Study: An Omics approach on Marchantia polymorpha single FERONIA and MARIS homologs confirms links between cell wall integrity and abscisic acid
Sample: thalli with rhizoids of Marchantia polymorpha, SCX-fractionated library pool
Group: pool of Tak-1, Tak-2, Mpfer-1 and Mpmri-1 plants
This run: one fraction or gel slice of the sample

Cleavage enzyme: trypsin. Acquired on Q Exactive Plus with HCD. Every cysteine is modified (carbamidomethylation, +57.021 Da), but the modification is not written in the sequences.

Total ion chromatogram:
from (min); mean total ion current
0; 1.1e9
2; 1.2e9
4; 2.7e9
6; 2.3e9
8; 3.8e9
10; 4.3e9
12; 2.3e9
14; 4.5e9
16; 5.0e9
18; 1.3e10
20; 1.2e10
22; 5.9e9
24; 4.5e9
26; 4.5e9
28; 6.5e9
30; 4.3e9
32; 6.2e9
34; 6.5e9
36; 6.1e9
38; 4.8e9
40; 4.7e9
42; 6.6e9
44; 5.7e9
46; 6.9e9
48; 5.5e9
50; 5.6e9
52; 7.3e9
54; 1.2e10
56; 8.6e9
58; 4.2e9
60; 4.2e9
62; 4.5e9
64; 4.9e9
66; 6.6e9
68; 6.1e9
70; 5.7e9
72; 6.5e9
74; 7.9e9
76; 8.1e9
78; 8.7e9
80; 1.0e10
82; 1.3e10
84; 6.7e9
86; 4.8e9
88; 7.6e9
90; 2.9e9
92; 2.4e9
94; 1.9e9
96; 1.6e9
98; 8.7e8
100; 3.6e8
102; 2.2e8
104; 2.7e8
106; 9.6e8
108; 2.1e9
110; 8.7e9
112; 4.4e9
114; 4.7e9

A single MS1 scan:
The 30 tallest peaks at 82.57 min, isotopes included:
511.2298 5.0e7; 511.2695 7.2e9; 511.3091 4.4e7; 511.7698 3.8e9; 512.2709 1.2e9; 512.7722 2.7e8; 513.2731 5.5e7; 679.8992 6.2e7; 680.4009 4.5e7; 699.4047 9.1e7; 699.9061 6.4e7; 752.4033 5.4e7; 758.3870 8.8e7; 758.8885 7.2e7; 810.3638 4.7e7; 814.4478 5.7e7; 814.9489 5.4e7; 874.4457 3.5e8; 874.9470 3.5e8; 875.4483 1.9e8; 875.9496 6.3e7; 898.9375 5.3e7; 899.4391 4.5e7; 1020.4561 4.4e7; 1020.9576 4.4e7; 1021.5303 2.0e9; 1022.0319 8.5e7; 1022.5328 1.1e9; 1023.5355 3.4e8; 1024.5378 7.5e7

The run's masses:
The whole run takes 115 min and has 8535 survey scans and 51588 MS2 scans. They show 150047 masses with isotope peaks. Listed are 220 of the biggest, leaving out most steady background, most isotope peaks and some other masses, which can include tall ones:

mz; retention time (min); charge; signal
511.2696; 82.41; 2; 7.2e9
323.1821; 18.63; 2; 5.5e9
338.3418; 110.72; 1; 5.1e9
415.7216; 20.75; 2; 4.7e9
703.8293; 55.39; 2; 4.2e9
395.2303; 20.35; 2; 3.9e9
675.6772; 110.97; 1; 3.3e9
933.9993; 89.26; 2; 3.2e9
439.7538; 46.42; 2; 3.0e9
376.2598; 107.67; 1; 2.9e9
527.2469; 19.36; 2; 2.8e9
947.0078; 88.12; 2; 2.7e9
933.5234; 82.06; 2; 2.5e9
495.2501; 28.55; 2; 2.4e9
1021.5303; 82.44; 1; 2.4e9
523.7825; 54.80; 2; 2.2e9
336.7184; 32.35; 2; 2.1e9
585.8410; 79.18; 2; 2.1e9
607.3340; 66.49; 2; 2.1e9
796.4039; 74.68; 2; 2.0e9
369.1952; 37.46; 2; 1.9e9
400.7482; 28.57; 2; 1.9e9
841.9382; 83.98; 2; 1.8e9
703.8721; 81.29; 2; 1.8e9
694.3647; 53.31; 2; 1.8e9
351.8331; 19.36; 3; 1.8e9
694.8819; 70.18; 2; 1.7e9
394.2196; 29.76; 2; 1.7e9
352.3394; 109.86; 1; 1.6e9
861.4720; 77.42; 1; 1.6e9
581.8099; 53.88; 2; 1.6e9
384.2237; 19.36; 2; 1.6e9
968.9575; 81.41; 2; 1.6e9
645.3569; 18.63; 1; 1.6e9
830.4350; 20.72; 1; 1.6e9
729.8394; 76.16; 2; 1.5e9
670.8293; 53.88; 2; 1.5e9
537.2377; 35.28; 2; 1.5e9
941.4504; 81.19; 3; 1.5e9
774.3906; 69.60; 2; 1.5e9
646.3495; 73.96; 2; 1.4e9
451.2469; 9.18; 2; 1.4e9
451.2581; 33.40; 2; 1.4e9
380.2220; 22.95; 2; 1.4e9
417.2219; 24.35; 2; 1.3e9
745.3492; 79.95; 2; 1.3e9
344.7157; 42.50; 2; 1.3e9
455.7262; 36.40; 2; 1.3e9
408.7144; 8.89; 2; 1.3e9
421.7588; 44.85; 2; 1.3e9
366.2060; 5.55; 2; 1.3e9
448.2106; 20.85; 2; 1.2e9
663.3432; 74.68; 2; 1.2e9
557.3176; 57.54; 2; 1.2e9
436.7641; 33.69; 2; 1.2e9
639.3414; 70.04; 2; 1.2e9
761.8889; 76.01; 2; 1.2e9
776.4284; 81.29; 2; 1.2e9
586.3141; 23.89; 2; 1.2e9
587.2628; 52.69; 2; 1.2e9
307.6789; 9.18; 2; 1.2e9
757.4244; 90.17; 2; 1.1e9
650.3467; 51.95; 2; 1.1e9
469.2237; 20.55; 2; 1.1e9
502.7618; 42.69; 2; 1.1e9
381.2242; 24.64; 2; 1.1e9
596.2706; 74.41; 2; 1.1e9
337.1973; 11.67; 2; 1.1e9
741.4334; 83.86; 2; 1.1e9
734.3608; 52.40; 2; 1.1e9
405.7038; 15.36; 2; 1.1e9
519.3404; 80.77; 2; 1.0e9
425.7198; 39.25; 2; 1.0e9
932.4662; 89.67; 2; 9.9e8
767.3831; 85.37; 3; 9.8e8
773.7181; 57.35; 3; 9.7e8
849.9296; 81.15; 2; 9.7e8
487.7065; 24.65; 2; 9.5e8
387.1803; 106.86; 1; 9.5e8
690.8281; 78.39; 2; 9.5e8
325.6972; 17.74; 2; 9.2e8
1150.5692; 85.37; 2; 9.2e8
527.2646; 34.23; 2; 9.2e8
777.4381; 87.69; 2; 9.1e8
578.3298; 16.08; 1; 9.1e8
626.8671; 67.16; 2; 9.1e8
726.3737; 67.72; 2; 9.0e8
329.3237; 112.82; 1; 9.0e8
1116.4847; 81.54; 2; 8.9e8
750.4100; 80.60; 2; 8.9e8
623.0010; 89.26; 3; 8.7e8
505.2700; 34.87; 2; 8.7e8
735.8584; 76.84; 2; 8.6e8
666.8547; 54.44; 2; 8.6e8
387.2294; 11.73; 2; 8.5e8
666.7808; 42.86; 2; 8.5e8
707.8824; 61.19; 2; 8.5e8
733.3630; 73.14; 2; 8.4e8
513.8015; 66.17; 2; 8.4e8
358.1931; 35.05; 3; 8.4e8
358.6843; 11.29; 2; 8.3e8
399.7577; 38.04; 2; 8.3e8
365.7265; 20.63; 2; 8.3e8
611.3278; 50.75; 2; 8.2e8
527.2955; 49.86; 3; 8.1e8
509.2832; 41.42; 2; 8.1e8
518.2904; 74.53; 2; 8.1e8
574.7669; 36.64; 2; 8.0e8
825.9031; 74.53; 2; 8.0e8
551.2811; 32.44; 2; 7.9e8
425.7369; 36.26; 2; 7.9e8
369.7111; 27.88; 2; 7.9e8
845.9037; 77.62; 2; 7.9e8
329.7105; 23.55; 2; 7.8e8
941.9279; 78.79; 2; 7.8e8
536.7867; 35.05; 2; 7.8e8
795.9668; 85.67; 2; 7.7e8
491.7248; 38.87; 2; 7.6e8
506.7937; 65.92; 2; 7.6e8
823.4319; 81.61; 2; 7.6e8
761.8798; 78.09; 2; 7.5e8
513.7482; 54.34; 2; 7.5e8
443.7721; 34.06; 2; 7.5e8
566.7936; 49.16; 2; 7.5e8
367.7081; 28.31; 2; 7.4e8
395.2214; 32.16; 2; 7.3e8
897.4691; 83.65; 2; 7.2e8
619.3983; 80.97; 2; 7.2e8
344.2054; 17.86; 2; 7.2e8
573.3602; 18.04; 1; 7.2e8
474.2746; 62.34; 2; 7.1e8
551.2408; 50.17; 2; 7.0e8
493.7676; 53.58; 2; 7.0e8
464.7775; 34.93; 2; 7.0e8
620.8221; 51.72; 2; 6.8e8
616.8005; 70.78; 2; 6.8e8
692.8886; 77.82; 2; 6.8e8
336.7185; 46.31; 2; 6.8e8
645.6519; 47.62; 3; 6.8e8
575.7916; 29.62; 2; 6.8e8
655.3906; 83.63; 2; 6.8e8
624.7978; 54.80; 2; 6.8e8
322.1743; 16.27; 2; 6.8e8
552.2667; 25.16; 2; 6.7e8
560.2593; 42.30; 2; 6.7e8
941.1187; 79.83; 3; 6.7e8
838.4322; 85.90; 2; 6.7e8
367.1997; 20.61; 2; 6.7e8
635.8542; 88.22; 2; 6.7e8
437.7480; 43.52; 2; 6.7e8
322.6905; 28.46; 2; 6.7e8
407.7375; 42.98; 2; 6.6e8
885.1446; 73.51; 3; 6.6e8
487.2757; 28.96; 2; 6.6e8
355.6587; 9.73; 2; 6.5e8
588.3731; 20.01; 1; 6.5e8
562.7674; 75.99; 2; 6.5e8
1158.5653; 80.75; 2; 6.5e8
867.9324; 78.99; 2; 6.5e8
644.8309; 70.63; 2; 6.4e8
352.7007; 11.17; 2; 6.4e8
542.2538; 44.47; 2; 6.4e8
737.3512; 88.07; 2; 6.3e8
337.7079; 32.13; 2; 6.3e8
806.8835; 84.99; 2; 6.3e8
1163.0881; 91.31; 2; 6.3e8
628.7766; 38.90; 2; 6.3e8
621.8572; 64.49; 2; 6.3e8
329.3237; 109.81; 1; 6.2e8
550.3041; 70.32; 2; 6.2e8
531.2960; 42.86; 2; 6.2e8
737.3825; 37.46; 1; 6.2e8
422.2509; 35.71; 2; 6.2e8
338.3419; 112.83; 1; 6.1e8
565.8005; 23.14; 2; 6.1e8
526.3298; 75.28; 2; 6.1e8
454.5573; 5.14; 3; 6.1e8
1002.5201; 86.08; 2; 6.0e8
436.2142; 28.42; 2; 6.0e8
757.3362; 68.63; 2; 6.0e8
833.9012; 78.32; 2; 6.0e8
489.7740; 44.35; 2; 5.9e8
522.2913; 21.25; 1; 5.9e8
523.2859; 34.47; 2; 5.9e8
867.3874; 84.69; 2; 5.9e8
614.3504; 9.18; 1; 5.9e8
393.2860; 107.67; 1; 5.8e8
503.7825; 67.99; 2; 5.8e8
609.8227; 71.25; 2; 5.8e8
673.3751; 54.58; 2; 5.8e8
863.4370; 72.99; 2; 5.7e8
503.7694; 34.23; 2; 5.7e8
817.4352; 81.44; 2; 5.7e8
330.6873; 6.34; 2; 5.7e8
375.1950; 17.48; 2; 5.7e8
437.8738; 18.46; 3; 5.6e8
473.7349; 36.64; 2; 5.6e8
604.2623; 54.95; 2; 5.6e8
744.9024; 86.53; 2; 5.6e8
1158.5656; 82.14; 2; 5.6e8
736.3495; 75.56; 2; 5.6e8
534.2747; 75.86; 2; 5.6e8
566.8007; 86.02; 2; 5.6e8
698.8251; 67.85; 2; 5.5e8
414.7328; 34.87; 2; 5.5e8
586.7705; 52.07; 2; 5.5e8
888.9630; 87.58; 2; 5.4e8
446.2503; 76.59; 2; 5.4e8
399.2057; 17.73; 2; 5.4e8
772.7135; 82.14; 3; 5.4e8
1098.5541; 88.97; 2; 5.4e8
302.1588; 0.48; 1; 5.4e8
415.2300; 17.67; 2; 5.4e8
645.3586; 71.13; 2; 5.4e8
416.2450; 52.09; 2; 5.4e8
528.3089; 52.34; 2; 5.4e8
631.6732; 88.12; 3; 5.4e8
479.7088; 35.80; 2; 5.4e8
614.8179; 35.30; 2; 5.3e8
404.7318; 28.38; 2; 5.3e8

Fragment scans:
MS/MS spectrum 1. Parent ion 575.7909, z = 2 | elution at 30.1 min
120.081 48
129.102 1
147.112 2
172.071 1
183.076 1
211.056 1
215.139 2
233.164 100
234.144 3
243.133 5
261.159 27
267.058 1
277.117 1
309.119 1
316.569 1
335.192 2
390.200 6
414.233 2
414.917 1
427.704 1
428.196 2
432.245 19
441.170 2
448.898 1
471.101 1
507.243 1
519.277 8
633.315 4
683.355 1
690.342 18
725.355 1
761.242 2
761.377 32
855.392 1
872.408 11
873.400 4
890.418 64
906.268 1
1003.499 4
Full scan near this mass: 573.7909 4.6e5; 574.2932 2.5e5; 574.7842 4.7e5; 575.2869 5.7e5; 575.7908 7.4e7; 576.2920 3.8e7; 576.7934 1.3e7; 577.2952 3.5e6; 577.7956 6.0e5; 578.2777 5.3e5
Putative peptide: FIEAGNSPTSK (secure, 99%)
Source protein: F-ATPase gamma subunit (Mp_5g19870, A0AAF6BK76)
Fragment annotation: imm(F) at 120.081, y1-H2O at 129.102, y1 at 147.112, int. GN at 172.071, int. IE-CO at 215.139, a2 at 233.164, y2 at 234.144, int. IE at 243.133, b2 at 261.159, y3 at 335.192, b3 at 390.200, y4-H2O at 414.233, y4 at 432.245, y5 at 519.277, y6 at 633.315, y7 at 690.342, y8 at 761.377, y9-H2O at 872.408, y9-NH3 at 873.400, y9 at 890.418, y10 at 1003.499

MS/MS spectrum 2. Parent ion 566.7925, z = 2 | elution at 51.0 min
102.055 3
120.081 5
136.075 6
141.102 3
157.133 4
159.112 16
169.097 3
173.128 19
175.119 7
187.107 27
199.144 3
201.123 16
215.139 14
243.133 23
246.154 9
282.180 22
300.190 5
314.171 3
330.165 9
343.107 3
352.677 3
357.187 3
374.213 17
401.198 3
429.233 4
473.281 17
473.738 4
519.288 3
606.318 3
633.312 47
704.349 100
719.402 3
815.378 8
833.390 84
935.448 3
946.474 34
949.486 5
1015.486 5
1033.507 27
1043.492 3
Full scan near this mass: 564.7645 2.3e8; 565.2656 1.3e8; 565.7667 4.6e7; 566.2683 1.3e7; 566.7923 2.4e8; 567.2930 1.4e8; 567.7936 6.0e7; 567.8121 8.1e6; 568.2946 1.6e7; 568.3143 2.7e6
Putative peptide: VSLEACVQAR (secure, 99%)
Source protein: Ribulose bisphosphate carboxylase large chain (rbcL, P06292)
Fragment annotation: imm(E) at 102.055, a2 at 159.112, b2-H2O at 169.097, int. SL-CO at 173.128, y1 at 175.119, b2 at 187.107, int. SL at 201.123, int. LE-CO at 215.139, int. LE at 243.133, y2 at 246.154, b3-H2O at 282.180, b3 at 300.190, int. LEA at 314.171, int. SLE at 330.165, y6++ at 352.677, y3-NH3 at 357.187, y3 at 374.213, int. SLEA at 401.198, b4 at 429.233, y4 at 473.281, y8++ at 473.738, y5 at 633.312, y6 at 704.349, y7-H2O at 815.378, y7 at 833.390, y8 at 946.474, y9-H2O at 1015.486, y9 at 1033.507

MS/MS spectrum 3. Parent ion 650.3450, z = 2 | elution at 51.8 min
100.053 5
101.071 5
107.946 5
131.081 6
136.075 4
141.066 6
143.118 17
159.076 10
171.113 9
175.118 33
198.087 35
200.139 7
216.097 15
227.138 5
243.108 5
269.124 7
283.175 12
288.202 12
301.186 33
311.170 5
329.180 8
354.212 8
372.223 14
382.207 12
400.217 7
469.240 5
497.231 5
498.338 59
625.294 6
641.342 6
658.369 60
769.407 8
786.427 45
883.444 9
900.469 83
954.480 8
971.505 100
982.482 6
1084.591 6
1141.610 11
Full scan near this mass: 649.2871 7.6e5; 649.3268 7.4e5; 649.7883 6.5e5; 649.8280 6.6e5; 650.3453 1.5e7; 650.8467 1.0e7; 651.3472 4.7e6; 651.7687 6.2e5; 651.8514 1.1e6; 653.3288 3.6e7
Putative peptide: GTGLANQCPIIR (secure, 99%)
Source protein: 33 kDa subunit of oxygen evolving system of photosystem II (AXG93_4295s1910, A0A176WD99)
Fragment annotation: imm(Q) at 101.071, a2 at 131.081, b2-H2O at 141.066, int. GL-CO at 143.118, b2 at 159.076, int. GL at 171.113, y1 at 175.118, b3-H2O at 198.087, b3 at 216.097, int. NQ at 243.108, y2 at 288.202, a4 at 301.186, b4-H2O at 311.170, b4 at 329.180, a5 at 372.223, b5-H2O at 382.207, b5 at 400.217, b6-NH3 at 497.231, y4 at 498.338, b7-NH3 at 625.294, p-H2O++ at 641.342, y5 at 658.369, y6-NH3 at 769.407, y6 at 786.427, y7-NH3 at 883.444, y7 at 900.469, y8-NH3 at 954.480, y8 at 971.505, y9 at 1084.591, y10 at 1141.610

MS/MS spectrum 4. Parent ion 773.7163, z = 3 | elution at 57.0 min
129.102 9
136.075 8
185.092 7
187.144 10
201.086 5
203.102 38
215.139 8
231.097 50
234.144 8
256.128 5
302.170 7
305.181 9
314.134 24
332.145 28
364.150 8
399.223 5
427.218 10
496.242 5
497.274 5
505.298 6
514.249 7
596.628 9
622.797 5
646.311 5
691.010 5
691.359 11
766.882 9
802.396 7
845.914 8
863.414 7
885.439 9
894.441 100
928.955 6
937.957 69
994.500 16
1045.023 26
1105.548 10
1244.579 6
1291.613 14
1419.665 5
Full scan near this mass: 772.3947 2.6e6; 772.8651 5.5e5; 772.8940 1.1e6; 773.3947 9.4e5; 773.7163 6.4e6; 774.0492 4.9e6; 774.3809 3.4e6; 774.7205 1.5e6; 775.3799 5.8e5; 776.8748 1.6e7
Putative peptide: TETLSPSALQGEGGKGDGESLASK (secure, 99%)
Source protein: Phosphoglycerate kinase (AXG93_1543s1030, A0A176VXE6)
Fragment annotation: y1-H2O at 129.102, int. SP at 185.092, int. TL-CO at 187.144, a2 at 203.102, int. TL at 215.139, b2 at 231.097, y2 at 234.144, int. PSA at 256.128, int. TLS at 302.170, y3 at 305.181, b3-H2O at 314.134, b3 at 332.145, int. TLSP at 399.223, b4-H2O at 427.218, int. PSALQ at 497.274, y5 at 505.298, b5-H2O at 514.249, y14++ at 646.311, y7 at 691.359, y16++ at 766.882, y17++ at 802.396, y18++ at 845.914, y9 at 863.414, y19-H2O++ at 885.439, y19++ at 894.441, y20-H2O++ at 928.955, y20++ at 937.957, y21++ at 994.500, y22++ at 1045.023, y12 at 1105.548, y14 at 1291.613, y15 at 1419.665

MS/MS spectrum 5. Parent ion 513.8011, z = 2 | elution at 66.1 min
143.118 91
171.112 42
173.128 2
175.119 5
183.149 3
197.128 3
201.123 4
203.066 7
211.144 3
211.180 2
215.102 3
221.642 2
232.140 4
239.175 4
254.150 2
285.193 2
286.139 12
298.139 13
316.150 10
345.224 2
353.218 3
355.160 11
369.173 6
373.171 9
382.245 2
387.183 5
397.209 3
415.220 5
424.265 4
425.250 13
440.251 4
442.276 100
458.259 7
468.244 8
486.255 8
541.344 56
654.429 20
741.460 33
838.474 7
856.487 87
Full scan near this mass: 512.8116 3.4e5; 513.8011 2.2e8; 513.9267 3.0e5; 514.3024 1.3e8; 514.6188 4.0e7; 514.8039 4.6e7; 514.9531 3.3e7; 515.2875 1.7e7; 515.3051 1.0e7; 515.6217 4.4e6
Putative peptide: AVDSLVPIGR (secure, 99%)
Source protein: ATP synthase subunit alpha, mitochondrial (ATPA, P26854)
Fragment annotation: a2 at 143.118, b2 at 171.112, int. SL-CO at 173.128, y1 at 175.119, int. PI-CO at 183.149, int. VP at 197.128, int. SL at 201.123, int. DS at 203.066, int. PI at 211.144, int. VD at 215.102, y2 at 232.140, b3 at 286.139, int. DSL-H2O at 298.139, int. DSL at 316.150, y3 at 345.224, b4-H2O at 355.160, b4 at 373.171, int. VDSL at 415.220, y4-H2O at 424.265, y4-NH3 at 425.250, y4 at 442.276, a5 at 458.259, b5-H2O at 468.244, b5 at 486.255, y5 at 541.344, y6 at 654.429, y7 at 741.460, y8-H2O at 838.474, y8 at 856.487

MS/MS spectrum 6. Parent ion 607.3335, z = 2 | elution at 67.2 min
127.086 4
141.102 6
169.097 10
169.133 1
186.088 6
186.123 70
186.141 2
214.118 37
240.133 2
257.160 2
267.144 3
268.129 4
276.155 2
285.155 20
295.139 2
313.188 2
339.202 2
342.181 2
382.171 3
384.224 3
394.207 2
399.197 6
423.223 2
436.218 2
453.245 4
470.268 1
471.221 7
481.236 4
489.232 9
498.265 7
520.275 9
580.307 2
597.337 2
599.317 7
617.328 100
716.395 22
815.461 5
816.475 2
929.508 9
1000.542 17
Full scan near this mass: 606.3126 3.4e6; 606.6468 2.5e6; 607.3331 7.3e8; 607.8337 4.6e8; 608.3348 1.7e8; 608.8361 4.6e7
Putative peptide: NVANVVPPFEK (secure, 99%)
Source protein: Carbonic anhydrase (Mp_6g07320, A0AAF6BPH0)
Fragment annotation: int. AN at 186.088, a2 at 186.123, b2 at 214.118, a3 at 257.160, b3-H2O at 267.144, b3-NH3 at 268.129, y2 at 276.155, b3 at 285.155, int. NVV at 313.188, int. PPF at 342.181, b4-NH3 at 382.171, int. VANV at 384.224, b4 at 399.197, y3 at 423.223, a5 at 470.268, int. PPFE at 471.221, b5-NH3 at 481.236, b5 at 498.265, y4 at 520.275, b6-NH3 at 580.307, b6 at 597.337, y5-H2O at 599.317, y5 at 617.328, y6 at 716.395, y7 at 815.461, y8 at 929.508, y9 at 1000.542

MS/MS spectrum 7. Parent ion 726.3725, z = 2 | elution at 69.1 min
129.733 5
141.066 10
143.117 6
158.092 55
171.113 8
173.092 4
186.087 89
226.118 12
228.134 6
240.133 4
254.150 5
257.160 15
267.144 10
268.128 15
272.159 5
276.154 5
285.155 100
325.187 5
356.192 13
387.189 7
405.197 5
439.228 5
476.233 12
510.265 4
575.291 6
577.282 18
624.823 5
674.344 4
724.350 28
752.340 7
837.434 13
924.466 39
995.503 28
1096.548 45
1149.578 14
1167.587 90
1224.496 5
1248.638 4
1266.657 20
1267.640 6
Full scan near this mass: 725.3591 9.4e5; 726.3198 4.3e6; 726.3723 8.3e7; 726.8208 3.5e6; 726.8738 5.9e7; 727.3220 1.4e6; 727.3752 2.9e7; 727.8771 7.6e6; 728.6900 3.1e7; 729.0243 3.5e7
Putative peptide: NAVATASIFTAEEK (secure, 99%)
Source protein: 23 kDa subunit of oxygen evolving system of photosystem II (AXG93_509s1060, A0A176W9F6)
Fragment annotation: int. AV-CO at 143.117, a2 at 158.092, int. AV at 171.113, int. AT at 173.092, b2 at 186.087, int. VAT-H2O at 254.150, a3 at 257.160, b3-H2O at 267.144, b3-NH3 at 268.128, int. VAT at 272.159, y2 at 276.154, b3 at 285.155, b4 at 356.192, y3-H2O at 387.189, y3 at 405.197, b5-H2O at 439.228, y4 at 476.233, b6-H2O at 510.265, y11-H2O++ at 575.291, y5 at 577.282, y12-H2O++ at 624.823, y6 at 724.350, y7 at 837.434, y8 at 924.466, y9 at 995.503, y10 at 1096.548, y11-H2O at 1149.578, y11 at 1167.587, y12-H2O at 1248.638, y12 at 1266.657

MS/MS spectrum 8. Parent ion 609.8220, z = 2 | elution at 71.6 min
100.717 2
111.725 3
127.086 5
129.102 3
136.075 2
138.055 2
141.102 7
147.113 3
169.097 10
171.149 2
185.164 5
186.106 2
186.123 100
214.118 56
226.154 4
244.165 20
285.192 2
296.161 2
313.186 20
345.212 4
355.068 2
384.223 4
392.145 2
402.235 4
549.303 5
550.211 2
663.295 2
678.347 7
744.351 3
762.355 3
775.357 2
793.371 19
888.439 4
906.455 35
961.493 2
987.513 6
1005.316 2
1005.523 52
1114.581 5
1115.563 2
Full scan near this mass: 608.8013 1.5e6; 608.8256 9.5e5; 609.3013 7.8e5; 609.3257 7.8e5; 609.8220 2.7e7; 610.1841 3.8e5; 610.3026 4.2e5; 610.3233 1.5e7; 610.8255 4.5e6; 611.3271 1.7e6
Putative peptide: NVVLDEFGTPK (secure, 99%)
Source protein: RuBisCO large subunit-binding protein subunit alpha, chloroplastic (AXG93_509s1240, A0A176WBB0)
Fragment annotation: y1-H2O at 129.102, y1 at 147.113, a2 at 186.123, b2 at 214.118, y2-H2O at 226.154, y2 at 244.165, a3 at 285.192, b3-NH3 at 296.161, b3 at 313.186, y3 at 345.212, y4-H2O at 384.223, int. DEF at 392.145, y4 at 402.235, y5 at 549.303, y6 at 678.347, y7-H2O at 775.357, y7 at 793.371, y8-H2O at 888.439, y8 at 906.455, y9-H2O at 987.513, y9 at 1005.523

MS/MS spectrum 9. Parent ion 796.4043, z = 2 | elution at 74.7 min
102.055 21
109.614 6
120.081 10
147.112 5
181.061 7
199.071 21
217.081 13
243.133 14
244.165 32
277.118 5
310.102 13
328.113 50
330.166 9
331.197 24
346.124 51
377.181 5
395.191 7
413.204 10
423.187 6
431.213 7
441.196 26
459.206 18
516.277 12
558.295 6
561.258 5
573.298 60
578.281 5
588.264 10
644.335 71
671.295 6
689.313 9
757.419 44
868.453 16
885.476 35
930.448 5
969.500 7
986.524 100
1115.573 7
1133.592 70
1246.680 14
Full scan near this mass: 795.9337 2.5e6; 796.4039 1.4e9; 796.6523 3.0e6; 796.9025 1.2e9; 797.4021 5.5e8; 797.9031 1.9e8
Putative peptide: ESELFTQLAGGQSPK (secure, 99%)
Source protein: carbonic anhydrase (AXG93_1865s1160, A0A176WG83)
Fragment annotation: a1 at 102.055, imm(F) at 120.081, y1 at 147.112, b2-H2O at 199.071, b2 at 217.081, int. EL at 243.133, y2 at 244.165, b3-H2O at 328.113, int. SEL at 330.166, y3 at 331.197, b3 at 346.124, int. FTQ at 377.181, a4 at 431.213, b4-H2O at 441.196, b4 at 459.206, y5 at 516.277, y11-H2O++ at 558.295, y6 at 573.298, b5-H2O at 588.264, y7 at 644.335, b6-H2O at 689.313, y8 at 757.419, y9-NH3 at 868.453, y9 at 885.476, b8-H2O at 930.448, y10-NH3 at 969.500, y10 at 986.524, y11-H2O at 1115.573, y11 at 1133.592, y12 at 1246.680

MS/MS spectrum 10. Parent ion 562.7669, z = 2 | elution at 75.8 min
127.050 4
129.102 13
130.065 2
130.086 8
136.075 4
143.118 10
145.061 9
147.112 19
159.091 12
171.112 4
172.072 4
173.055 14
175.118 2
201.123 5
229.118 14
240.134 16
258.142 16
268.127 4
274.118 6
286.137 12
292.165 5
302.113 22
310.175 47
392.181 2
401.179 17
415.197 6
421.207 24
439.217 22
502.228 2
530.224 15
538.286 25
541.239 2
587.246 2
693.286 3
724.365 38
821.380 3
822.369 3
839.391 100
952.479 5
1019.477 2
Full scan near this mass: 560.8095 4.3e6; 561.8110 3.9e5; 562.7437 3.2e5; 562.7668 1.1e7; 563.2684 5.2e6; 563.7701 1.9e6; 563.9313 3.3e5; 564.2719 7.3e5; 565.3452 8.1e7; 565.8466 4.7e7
Putative peptide: DGIDWVEYK (secure, 99%)
Source protein: Ferredoxin--NADP reductase, chloroplastic (AXG93_3612s1120, A0A176WBD1)
Fragment annotation: y1-H2O at 129.102, y1-NH3 at 130.086, imm(Y) at 136.075, int. GI-CO at 143.118, a2 at 145.061, y1 at 147.112, imm(W) at 159.091, int. GI at 171.112, b2 at 173.055, int. ID-CO at 201.123, int. ID at 229.118, a3 at 258.142, b3-H2O at 268.127, int. DW-CO at 274.118, b3 at 286.137, y2-H2O at 292.165, int. DW at 302.113, y2 at 310.175, int. VEY at 392.181, int. DWV at 401.179, int. IDW at 415.197, y3-H2O at 421.207, y3 at 439.217, int. DWVE at 530.224, y4 at 538.286, b5 at 587.246, y5 at 724.365, y6-H2O at 821.380, y6-NH3 at 822.369, y6 at 839.391, y7 at 952.479

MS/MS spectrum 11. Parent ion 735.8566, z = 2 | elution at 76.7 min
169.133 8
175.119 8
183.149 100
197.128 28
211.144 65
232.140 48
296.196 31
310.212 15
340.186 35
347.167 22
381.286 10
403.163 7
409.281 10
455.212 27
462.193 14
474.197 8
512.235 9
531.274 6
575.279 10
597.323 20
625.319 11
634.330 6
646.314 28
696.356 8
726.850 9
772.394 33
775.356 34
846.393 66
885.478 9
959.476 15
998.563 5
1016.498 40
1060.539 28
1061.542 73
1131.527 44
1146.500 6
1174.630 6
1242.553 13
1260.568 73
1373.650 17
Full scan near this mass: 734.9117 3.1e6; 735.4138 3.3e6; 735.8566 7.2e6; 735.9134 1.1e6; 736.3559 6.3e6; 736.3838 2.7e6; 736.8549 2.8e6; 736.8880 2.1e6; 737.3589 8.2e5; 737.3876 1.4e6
Putative peptide: PLEDGLAEAIDDGR (secure, 99%)
Source protein: Tr-type G domain-containing protein (AXG93_1040s1360, A0A176VGF7)
Fragment annotation: y1 at 175.119, a2 at 183.149, b2 at 211.144, y2 at 232.140, b3 at 340.186, y3 at 347.167, b4 at 455.212, y4 at 462.193, b5 at 512.235, y5 at 575.279, a6 at 597.323, b6 at 625.319, y6 at 646.314, b7 at 696.356, p-H2O++ at 726.850, y7 at 775.356, y8 at 846.393, y9 at 959.476, y10 at 1016.498, y11 at 1131.527, y12-H2O at 1242.553, y12 at 1260.568, y13 at 1373.650

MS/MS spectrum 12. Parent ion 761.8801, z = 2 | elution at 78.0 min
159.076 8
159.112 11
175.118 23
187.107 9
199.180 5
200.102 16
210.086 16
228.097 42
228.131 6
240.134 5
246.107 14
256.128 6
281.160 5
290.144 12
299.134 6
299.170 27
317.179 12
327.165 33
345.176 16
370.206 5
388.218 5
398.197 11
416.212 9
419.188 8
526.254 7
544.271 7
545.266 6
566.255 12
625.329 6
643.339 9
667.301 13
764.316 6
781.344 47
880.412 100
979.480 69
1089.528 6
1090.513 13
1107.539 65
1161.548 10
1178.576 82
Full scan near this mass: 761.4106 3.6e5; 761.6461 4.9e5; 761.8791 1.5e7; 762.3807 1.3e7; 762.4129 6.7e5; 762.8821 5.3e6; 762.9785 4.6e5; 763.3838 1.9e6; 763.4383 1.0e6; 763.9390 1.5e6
Putative peptide: ASSVAQVVNTFEDR (secure, 99%)
Source protein: ATP synthase subunit alpha, chloroplastic (atpA, P06283)
Fragment annotation: b2 at 159.076, int. SV-CO at 159.112, y1 at 175.118, int. SV at 187.107, int. AQ at 200.102, b3-H2O at 228.097, b3 at 246.107, y2 at 290.144, int. VAQ at 299.170, a4 at 317.179, b4-H2O at 327.165, b4 at 345.176, a5 at 388.218, b5 at 416.212, y3 at 419.188, b6 at 544.271, y9-H2O++ at 545.266, y4 at 566.255, b7-H2O at 625.329, b7 at 643.339, y5 at 667.301, y6-NH3 at 764.316, y6 at 781.344, y7 at 880.412, y8 at 979.480, y9-H2O at 1089.528, y9-NH3 at 1090.513, y9 at 1107.539, y10-NH3 at 1161.548, y10 at 1178.576

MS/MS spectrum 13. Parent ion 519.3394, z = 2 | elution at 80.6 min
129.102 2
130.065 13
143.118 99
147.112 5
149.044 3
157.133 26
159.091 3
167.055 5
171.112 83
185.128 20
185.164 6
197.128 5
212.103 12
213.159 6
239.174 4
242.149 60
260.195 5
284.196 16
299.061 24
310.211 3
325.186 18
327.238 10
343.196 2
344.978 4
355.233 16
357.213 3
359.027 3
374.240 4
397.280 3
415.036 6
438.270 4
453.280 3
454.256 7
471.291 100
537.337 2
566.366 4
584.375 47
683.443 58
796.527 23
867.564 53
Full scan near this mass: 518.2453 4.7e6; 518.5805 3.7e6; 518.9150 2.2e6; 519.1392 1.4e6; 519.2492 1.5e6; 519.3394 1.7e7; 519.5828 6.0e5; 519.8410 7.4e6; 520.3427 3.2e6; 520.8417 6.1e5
Putative peptide: AVALVLPNLK (secure, 99%)
Source protein: Glyceraldehyde-3-phosphate dehydrogenase (AXG93_4577s1050, A0A176W4W7)
Fragment annotation: y1-H2O at 129.102, a2 at 143.118, y1 at 147.112, int. AL-CO at 157.133, b2 at 171.112, int. AL at 185.128, int. LV-CO at 185.164, int. PN at 212.103, int. LV at 213.159, b3 at 242.149, y2 at 260.195, int. VAL at 284.196, int. VLP at 310.211, int. LPN at 325.186, a4 at 327.238, b4 at 355.233, y3-NH3 at 357.213, y3 at 374.240, int. ALVL at 397.280, int. LPNL at 438.270, y4-H2O at 453.280, y4 at 471.291, y5 at 584.375, y6 at 683.443, y7 at 796.527, y8 at 867.564

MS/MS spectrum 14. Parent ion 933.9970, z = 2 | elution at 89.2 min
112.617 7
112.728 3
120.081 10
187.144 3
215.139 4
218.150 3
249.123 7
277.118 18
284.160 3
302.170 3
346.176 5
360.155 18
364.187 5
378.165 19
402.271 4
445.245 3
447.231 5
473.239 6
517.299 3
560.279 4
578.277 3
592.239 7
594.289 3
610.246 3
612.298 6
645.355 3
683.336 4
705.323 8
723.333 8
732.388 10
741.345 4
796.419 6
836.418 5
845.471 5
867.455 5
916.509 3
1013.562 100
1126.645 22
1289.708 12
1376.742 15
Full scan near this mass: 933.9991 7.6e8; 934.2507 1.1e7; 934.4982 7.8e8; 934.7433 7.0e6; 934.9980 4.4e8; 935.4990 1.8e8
Putative peptide: FETLSYLPALSQDALAK (secure, 99%)
Source protein: Ribulose bisphosphate carboxylase small subunit domain-containing protein (Mp_4g06040, A0AAF6B6U5)
Fragment annotation: imm(F) at 120.081, int. TL-CO at 187.144, int. TL at 215.139, y2 at 218.150, a2 at 249.123, b2 at 277.118, int. TLS-H2O at 284.160, int. TLS at 302.170, int. LSY-H2O at 346.176, b3-H2O at 360.155, int. LSY at 364.187, b3 at 378.165, y4 at 402.271, int. YLPA at 445.245, b4-H2O at 473.239, y5 at 517.299, b5 at 578.277, int. PALSQD at 612.298, y6 at 645.355, b6-H2O at 723.333, y7 at 732.388, b6 at 741.345, b7-H2O at 836.418, y8 at 845.471, y9 at 916.509, y10 at 1013.562, y11 at 1126.645, y12 at 1289.708, y13 at 1376.742

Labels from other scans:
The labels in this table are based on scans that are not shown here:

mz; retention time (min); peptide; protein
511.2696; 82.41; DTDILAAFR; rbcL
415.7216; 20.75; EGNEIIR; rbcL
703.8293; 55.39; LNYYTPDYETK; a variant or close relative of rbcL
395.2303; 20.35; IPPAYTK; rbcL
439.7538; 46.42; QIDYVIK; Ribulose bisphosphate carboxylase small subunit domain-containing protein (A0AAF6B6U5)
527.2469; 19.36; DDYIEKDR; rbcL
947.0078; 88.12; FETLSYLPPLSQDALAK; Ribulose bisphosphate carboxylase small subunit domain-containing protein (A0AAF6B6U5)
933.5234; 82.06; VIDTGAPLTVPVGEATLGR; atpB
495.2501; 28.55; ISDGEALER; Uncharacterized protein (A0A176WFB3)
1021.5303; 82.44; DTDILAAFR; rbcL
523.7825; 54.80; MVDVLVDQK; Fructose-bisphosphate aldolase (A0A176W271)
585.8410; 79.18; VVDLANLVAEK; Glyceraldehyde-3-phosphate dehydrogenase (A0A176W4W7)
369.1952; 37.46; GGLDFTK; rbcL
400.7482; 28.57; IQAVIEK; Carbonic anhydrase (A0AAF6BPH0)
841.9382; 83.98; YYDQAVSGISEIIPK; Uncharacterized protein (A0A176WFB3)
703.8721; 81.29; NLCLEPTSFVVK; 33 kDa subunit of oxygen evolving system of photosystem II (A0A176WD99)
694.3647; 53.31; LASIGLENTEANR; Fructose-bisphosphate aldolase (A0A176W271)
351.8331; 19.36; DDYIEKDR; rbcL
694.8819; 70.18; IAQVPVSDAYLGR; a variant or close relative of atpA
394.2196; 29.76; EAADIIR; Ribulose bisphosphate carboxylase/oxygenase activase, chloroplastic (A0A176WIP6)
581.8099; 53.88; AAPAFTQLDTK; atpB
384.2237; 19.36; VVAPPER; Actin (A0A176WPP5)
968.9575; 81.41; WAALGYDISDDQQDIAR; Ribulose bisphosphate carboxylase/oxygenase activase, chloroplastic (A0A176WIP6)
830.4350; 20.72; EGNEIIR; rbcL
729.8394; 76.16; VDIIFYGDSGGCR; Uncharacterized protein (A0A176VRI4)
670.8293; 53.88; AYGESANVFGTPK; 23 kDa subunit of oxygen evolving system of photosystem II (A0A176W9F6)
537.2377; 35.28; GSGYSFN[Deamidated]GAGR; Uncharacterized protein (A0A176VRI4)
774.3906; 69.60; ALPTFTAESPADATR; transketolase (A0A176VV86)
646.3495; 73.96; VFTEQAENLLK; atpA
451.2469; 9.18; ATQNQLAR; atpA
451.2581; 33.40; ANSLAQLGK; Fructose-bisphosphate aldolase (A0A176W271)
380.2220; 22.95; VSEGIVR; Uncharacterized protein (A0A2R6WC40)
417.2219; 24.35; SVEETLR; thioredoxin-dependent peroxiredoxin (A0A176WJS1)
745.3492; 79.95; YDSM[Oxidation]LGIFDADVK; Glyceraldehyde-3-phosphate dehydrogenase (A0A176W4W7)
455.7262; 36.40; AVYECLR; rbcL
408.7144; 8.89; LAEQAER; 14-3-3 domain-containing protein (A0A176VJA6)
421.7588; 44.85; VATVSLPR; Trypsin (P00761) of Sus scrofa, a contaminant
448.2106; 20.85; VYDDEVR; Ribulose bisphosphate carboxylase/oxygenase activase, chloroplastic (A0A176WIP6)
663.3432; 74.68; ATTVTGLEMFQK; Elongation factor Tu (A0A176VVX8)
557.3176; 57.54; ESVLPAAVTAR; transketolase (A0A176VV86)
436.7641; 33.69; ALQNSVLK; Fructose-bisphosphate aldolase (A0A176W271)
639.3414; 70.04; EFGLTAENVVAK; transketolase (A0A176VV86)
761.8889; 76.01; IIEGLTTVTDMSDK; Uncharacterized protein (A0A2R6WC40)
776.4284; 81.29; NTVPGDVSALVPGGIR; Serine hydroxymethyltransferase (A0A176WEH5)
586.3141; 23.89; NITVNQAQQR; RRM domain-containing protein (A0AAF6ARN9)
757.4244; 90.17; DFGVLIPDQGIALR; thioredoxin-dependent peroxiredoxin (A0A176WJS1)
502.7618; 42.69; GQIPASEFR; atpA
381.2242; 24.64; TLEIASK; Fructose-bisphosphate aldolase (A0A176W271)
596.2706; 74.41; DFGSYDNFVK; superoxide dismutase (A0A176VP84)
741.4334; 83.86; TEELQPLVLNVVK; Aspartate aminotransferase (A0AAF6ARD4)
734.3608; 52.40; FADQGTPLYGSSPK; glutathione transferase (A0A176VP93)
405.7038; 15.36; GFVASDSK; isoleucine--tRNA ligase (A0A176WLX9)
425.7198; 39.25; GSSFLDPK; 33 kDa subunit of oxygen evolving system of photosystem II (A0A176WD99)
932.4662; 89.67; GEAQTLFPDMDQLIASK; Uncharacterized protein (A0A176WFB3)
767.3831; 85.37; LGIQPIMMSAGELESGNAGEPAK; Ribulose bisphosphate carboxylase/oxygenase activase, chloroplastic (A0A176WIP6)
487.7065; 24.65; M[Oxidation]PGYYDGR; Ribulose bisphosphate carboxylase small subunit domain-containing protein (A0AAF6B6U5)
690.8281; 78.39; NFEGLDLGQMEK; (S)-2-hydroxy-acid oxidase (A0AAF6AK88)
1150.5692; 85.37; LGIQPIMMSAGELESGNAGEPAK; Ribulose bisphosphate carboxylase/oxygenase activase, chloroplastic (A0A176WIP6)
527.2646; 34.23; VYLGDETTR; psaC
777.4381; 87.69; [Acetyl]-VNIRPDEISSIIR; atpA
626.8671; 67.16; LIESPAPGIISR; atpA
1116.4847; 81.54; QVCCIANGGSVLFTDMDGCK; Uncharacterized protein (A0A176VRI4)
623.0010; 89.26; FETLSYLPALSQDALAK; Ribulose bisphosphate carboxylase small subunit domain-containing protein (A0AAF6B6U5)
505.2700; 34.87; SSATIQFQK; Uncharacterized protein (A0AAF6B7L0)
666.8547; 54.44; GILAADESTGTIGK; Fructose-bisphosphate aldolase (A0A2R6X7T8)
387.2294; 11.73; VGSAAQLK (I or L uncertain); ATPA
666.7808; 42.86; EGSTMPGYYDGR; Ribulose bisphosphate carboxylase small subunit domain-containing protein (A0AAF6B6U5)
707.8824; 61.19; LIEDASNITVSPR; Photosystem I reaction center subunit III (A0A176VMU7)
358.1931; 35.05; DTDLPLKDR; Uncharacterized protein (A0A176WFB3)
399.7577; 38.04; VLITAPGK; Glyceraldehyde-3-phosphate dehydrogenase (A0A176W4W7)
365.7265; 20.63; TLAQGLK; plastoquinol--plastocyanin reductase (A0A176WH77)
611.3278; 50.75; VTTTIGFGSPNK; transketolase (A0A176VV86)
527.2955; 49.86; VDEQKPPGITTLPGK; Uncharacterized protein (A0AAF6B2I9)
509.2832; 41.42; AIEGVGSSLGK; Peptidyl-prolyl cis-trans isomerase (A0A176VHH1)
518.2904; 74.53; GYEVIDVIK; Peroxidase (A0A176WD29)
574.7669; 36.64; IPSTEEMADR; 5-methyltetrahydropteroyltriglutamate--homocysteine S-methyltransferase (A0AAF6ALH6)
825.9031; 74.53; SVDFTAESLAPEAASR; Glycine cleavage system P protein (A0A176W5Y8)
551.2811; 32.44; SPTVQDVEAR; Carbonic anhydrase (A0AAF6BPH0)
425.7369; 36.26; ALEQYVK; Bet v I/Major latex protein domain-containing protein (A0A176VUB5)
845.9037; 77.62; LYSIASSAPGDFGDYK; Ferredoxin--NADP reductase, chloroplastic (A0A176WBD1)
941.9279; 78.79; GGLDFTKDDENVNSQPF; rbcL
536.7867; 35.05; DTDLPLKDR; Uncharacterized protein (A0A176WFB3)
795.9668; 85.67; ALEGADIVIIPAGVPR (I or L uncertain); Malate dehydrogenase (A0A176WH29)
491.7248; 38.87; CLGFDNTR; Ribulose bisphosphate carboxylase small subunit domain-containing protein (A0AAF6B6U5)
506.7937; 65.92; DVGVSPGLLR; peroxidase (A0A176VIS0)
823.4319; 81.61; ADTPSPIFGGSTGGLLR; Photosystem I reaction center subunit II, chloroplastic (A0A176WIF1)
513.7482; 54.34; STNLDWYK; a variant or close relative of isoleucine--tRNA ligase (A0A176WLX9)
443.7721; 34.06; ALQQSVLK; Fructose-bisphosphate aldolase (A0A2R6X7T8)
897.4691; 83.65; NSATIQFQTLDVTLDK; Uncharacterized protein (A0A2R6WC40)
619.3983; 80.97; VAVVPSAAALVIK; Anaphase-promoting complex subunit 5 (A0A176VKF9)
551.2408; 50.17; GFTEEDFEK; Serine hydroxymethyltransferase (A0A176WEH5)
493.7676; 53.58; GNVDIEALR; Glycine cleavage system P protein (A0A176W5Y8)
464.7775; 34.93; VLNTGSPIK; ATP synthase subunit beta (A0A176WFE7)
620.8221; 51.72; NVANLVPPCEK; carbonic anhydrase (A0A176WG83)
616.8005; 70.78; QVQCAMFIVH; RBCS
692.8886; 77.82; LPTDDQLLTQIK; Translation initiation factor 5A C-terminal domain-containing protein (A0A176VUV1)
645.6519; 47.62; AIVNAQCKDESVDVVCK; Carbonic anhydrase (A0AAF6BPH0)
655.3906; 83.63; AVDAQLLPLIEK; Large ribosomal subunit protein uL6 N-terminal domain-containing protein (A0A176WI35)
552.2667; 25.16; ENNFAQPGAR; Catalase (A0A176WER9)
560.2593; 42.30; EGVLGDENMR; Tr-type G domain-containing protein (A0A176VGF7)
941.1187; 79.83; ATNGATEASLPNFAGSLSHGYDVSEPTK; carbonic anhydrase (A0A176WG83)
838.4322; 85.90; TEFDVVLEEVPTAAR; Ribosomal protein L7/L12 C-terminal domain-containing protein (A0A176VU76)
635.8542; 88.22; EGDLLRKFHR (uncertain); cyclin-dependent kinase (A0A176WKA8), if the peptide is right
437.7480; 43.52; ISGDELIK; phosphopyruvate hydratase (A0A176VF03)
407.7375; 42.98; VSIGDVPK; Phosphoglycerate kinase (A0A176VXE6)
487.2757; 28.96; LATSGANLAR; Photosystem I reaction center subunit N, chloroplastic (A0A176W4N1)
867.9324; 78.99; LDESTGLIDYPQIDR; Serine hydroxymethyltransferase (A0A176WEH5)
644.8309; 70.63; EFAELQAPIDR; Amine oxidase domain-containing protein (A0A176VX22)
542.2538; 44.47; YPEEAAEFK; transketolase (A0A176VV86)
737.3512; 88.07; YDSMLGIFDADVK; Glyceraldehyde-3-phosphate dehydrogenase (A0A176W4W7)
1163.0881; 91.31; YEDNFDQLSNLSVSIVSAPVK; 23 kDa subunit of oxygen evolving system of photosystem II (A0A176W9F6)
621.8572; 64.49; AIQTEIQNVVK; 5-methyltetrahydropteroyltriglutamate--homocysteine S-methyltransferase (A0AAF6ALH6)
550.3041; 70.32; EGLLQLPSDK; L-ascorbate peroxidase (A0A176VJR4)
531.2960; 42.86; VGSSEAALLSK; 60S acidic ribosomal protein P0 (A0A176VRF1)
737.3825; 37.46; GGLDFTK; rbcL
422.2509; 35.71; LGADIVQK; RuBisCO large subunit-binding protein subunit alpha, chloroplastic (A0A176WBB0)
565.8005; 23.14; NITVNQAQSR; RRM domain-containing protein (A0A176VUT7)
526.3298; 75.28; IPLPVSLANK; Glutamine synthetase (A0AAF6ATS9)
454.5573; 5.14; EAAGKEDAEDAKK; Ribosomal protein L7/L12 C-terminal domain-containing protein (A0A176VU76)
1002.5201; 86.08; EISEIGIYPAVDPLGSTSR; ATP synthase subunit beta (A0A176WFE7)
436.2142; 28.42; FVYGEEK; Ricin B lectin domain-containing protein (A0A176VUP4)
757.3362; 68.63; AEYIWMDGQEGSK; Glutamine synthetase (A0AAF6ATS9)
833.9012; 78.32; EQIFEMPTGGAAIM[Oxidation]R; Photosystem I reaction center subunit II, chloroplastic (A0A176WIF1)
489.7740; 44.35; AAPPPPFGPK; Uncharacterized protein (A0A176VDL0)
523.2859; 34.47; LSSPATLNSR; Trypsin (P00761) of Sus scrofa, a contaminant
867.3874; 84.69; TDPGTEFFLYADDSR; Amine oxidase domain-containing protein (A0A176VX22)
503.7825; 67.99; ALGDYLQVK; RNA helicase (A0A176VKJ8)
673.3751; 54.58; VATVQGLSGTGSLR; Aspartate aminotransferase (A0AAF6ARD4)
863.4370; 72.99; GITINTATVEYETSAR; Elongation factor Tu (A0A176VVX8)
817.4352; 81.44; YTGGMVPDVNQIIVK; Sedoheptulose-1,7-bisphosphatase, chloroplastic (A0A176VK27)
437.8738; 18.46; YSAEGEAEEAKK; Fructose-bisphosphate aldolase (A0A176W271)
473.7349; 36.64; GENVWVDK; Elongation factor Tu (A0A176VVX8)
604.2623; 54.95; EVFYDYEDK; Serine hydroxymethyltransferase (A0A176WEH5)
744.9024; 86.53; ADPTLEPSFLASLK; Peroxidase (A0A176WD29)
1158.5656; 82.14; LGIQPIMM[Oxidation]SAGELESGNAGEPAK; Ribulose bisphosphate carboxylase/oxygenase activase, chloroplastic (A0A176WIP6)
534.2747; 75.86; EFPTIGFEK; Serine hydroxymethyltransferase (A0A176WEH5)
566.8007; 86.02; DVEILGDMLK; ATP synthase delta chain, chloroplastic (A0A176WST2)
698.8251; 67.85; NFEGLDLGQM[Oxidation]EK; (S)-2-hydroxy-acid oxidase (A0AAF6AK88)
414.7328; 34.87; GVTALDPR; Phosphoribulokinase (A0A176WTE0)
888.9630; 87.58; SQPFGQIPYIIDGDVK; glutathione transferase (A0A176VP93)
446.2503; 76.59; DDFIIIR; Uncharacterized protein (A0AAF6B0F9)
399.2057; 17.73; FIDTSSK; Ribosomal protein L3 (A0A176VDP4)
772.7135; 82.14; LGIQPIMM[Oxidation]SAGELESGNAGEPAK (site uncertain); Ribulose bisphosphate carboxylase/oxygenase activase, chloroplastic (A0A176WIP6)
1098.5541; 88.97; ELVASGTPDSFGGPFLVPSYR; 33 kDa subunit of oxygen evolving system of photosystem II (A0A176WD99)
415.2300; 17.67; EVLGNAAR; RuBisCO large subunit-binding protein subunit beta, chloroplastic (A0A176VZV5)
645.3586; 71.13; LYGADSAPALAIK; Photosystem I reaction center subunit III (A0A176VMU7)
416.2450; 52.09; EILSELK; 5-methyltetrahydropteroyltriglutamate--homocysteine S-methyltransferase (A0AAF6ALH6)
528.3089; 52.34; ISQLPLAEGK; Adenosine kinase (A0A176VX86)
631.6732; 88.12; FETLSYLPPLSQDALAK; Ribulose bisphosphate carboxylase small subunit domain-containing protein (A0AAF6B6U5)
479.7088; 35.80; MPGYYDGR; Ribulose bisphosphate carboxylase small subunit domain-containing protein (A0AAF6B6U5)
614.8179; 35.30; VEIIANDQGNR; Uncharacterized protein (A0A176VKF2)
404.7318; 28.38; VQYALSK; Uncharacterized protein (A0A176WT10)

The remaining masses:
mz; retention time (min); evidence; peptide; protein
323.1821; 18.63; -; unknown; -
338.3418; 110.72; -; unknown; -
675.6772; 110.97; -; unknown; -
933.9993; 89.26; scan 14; FETLSYLPALSQDALAK; Ribulose bisphosphate carboxylase small subunit domain-containing protein (A0AAF6B6U5)
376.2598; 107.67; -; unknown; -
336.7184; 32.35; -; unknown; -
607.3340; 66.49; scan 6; NVANVVPPFEK; Carbonic anhydrase (A0AAF6BPH0)
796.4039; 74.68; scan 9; ESELFTQLAGGQSPK; carbonic anhydrase (A0A176WG83)
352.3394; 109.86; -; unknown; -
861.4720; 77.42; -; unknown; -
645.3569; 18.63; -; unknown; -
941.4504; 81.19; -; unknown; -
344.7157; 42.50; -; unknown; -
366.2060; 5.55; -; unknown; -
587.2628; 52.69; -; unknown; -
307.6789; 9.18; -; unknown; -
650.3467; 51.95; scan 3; GTGLANQCPIIR; 33 kDa subunit of oxygen evolving system of photosystem II (A0A176WD99)
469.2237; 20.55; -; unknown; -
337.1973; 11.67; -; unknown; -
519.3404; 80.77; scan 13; AVALVLPNLK; Glyceraldehyde-3-phosphate dehydrogenase (A0A176W4W7)
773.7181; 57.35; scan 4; TETLSPSALQGEGGKGDGESLASK; Phosphoglycerate kinase (A0A176VXE6)
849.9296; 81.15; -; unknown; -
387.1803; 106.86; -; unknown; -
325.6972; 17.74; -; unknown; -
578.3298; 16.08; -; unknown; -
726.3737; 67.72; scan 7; NAVATASIFTAEEK; 23 kDa subunit of oxygen evolving system of photosystem II (A0A176W9F6)
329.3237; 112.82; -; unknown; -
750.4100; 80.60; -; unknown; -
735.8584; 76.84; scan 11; PLEDGLAEAIDDGR; Tr-type G domain-containing protein (A0A176VGF7)
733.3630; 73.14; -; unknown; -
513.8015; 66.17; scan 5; AVDSLVPIGR; ATPA
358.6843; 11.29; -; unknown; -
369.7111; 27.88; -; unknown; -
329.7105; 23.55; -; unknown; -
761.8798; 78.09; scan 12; ASSVAQVVNTFEDR; atpA
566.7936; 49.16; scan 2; VSLEACVQAR; rbcL
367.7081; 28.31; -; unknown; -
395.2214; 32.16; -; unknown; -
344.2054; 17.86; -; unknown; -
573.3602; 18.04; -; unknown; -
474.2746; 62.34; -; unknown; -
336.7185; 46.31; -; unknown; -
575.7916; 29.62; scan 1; FIEAGNSPTSK; F-ATPase gamma subunit (A0AAF6BK76)
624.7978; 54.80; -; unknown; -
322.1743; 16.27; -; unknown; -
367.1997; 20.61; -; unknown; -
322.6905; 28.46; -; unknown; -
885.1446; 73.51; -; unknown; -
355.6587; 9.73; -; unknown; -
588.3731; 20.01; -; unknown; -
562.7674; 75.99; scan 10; DGIDWVEYK; Ferredoxin--NADP reductase, chloroplastic (A0A176WBD1)
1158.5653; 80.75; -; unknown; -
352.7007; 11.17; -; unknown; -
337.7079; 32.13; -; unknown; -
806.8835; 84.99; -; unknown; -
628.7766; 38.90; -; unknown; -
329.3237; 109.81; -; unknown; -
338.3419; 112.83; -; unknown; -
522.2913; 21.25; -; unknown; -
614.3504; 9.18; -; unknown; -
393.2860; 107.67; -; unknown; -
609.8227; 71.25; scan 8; NVVLDEFGTPK; RuBisCO large subunit-binding protein subunit alpha, chloroplastic (A0A176WBB0)
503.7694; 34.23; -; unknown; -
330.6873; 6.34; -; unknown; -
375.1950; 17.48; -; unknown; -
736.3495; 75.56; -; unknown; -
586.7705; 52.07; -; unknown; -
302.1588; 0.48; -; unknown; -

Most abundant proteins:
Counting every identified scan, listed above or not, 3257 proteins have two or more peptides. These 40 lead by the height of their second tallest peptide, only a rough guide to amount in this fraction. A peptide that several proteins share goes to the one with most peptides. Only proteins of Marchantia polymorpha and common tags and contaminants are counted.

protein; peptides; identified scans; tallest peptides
Ribulose bisphosphate carboxylase large chain (rbcL, P06292); 42; 336; 7.2e9 4.7e9 4.2e9
Ribulose bisphosphate carboxylase small subunit domain-containing protein (Mp_4g06040, A0AAF6B6U5); 21; 97; 3.2e9 3.0e9 2.7e9
Carbonic anhydrase (Mp_6g07320, A0AAF6BPH0); 24; 64; 2.1e9 1.9e9 7.9e8
Fructose-bisphosphate aldolase (AXG93_4542s1060, A0A176W271); 26; 63; 2.2e9 1.8e9 1.4e9
Uncharacterized protein (AXG93_2294s1090, A0A176WFB3); 10; 38; 2.4e9 1.8e9 9.9e8
Ribulose bisphosphate carboxylase/oxygenase activase, chloroplastic (AXG93_3242s1460, A0A176WIP6); 46; 151; 1.7e9 1.6e9 1.2e9
ATP synthase subunit beta, chloroplastic (atpB, P06284); 34; 122; 2.5e9 1.6e9 6.3e8
Actin (AXG93_763s1220, A0A176WPP5); 22; 40; 1.6e9 1.6e9 5.2e8
Uncharacterized protein (AXG93_2193s1040, A0A176VRI4); 12; 57; 1.5e9 1.5e9 8.9e8
ATP synthase subunit alpha, chloroplastic (atpA, P06283); 22; 53; 1.7e9 1.4e9 1.4e9
Glyceraldehyde-3-phosphate dehydrogenase (AXG93_4577s1050, A0A176W4W7); 18; 45; 2.1e9 1.3e9 1.0e9
Uncharacterized protein (MARPO_0112s0050, A0A2R6WC40); 28; 126; 1.4e9 1.2e9 7.2e8
transketolase (AXG93_3340s1130, A0A176VV86); 21; 62; 1.5e9 1.2e9 1.2e9
33 kDa subunit of oxygen evolving system of photosystem II (AXG93_4295s1910, A0A176WD99); 22; 134; 1.8e9 1.1e9 1.0e9
isoleucine--tRNA ligase (AXG93_4689s1280, A0A176WLX9); 39; 61; 1.3e9 1.1e9 8.4e8
thioredoxin-dependent peroxiredoxin (AXG93_3822s1160, A0A176WJS1); 10; 21; 1.3e9 1.1e9 3.2e8
(S)-2-hydroxy-acid oxidase (Mp_1g01210, A0AAF6AK88); 15; 53; 1.2e9 9.5e8 4.6e8
23 kDa subunit of oxygen evolving system of photosystem II (AXG93_509s1060, A0A176W9F6); 20; 205; 1.5e9 9.0e8 6.3e8
ATP synthase subunit alpha, mitochondrial (ATPA, P26854); 24; 54; 1.1e9 8.5e8 8.4e8
Fructose-bisphosphate aldolase (MARPO_0031s0128, A0A2R6X7T8); 15; 24; 8.6e8 7.5e8 3.1e8
Glycine cleavage system P protein (AXG93_1062s1130, A0A176W5Y8); 34; 63; 8.0e8 7.0e8 3.6e8
Serine hydroxymethyltransferase (AXG93_3384s1220, A0A176WEH5); 19; 51; 1.2e9 7.0e8 6.5e8
carbonic anhydrase (AXG93_1865s1160, A0A176WG83); 10; 42; 2.0e9 6.8e8 6.7e8
Tr-type G domain-containing protein (AXG93_1040s1360, A0A176VGF7); 26; 69; 8.6e8 6.7e8 4.1e8
Phosphoglycerate kinase (AXG93_1543s1030, A0A176VXE6); 22; 82; 9.7e8 6.6e8 4.1e8
Ferredoxin--NADP reductase, chloroplastic (AXG93_3612s1120, A0A176WBD1); 21; 58; 7.9e8 6.5e8 4.4e8
5-methyltetrahydropteroyltriglutamate--homocysteine S-methyltransferase (Mp_1g04570, A0AAF6ALH6); 29; 51; 8.0e8 6.3e8 5.4e8
Uncharacterized protein (AXG93_3506s1130, A0A176VKF2); 40; 110; 8.8e8 6.2e8 5.4e8
Ribosomal protein L7/L12 C-terminal domain-containing protein (AXG93_1217s1330, A0A176VU76); 9; 13; 6.7e8 6.1e8 4.5e8
ATP synthase subunit beta (AXG93_1502s1050, A0A176WFE7); 16; 51; 7.0e8 6.0e8 3.8e8
Glutamine synthetase (Mp_1g24330, A0AAF6ATS9); 10; 40; 6.1e8 6.0e8 1.3e8
Photosystem I reaction center subunit II, chloroplastic (AXG93_3017s1420, A0A176WIF1); 11; 31; 7.6e8 6.0e8 4.8e8
Amine oxidase domain-containing protein (AXG93_1988s1270, A0A176VX22); 14; 56; 6.4e8 5.9e8 4.9e8
Trypsin (P00761, Sus scrofa), a common contaminant; 7; 13; 1.3e9 5.9e8 3.2e7
RuBisCO large subunit-binding protein subunit alpha, chloroplastic (AXG93_509s1240, A0A176WBB0); 27; 61; 6.2e8 5.8e8 4.8e8
Aspartate aminotransferase (Mp_1g17920, A0AAF6ARD4); 21; 42; 1.1e9 5.8e8 4.3e8
Elongation factor Tu (AXG93_1052s1180, A0A176VVX8); 17; 65; 1.2e9 5.7e8 5.6e8
Peroxidase (AXG93_2956s1350, A0A176WD29); 16; 28; 8.1e8 5.6e8 3.6e8
glutathione transferase (AXG93_412s1020, A0A176VP93); 5; 21; 1.1e9 5.4e8 5.0e8
Photosystem I reaction center subunit III (AXG93_3661s1310, A0A176VMU7); 4; 12; 8.5e8 5.4e8 3.5e6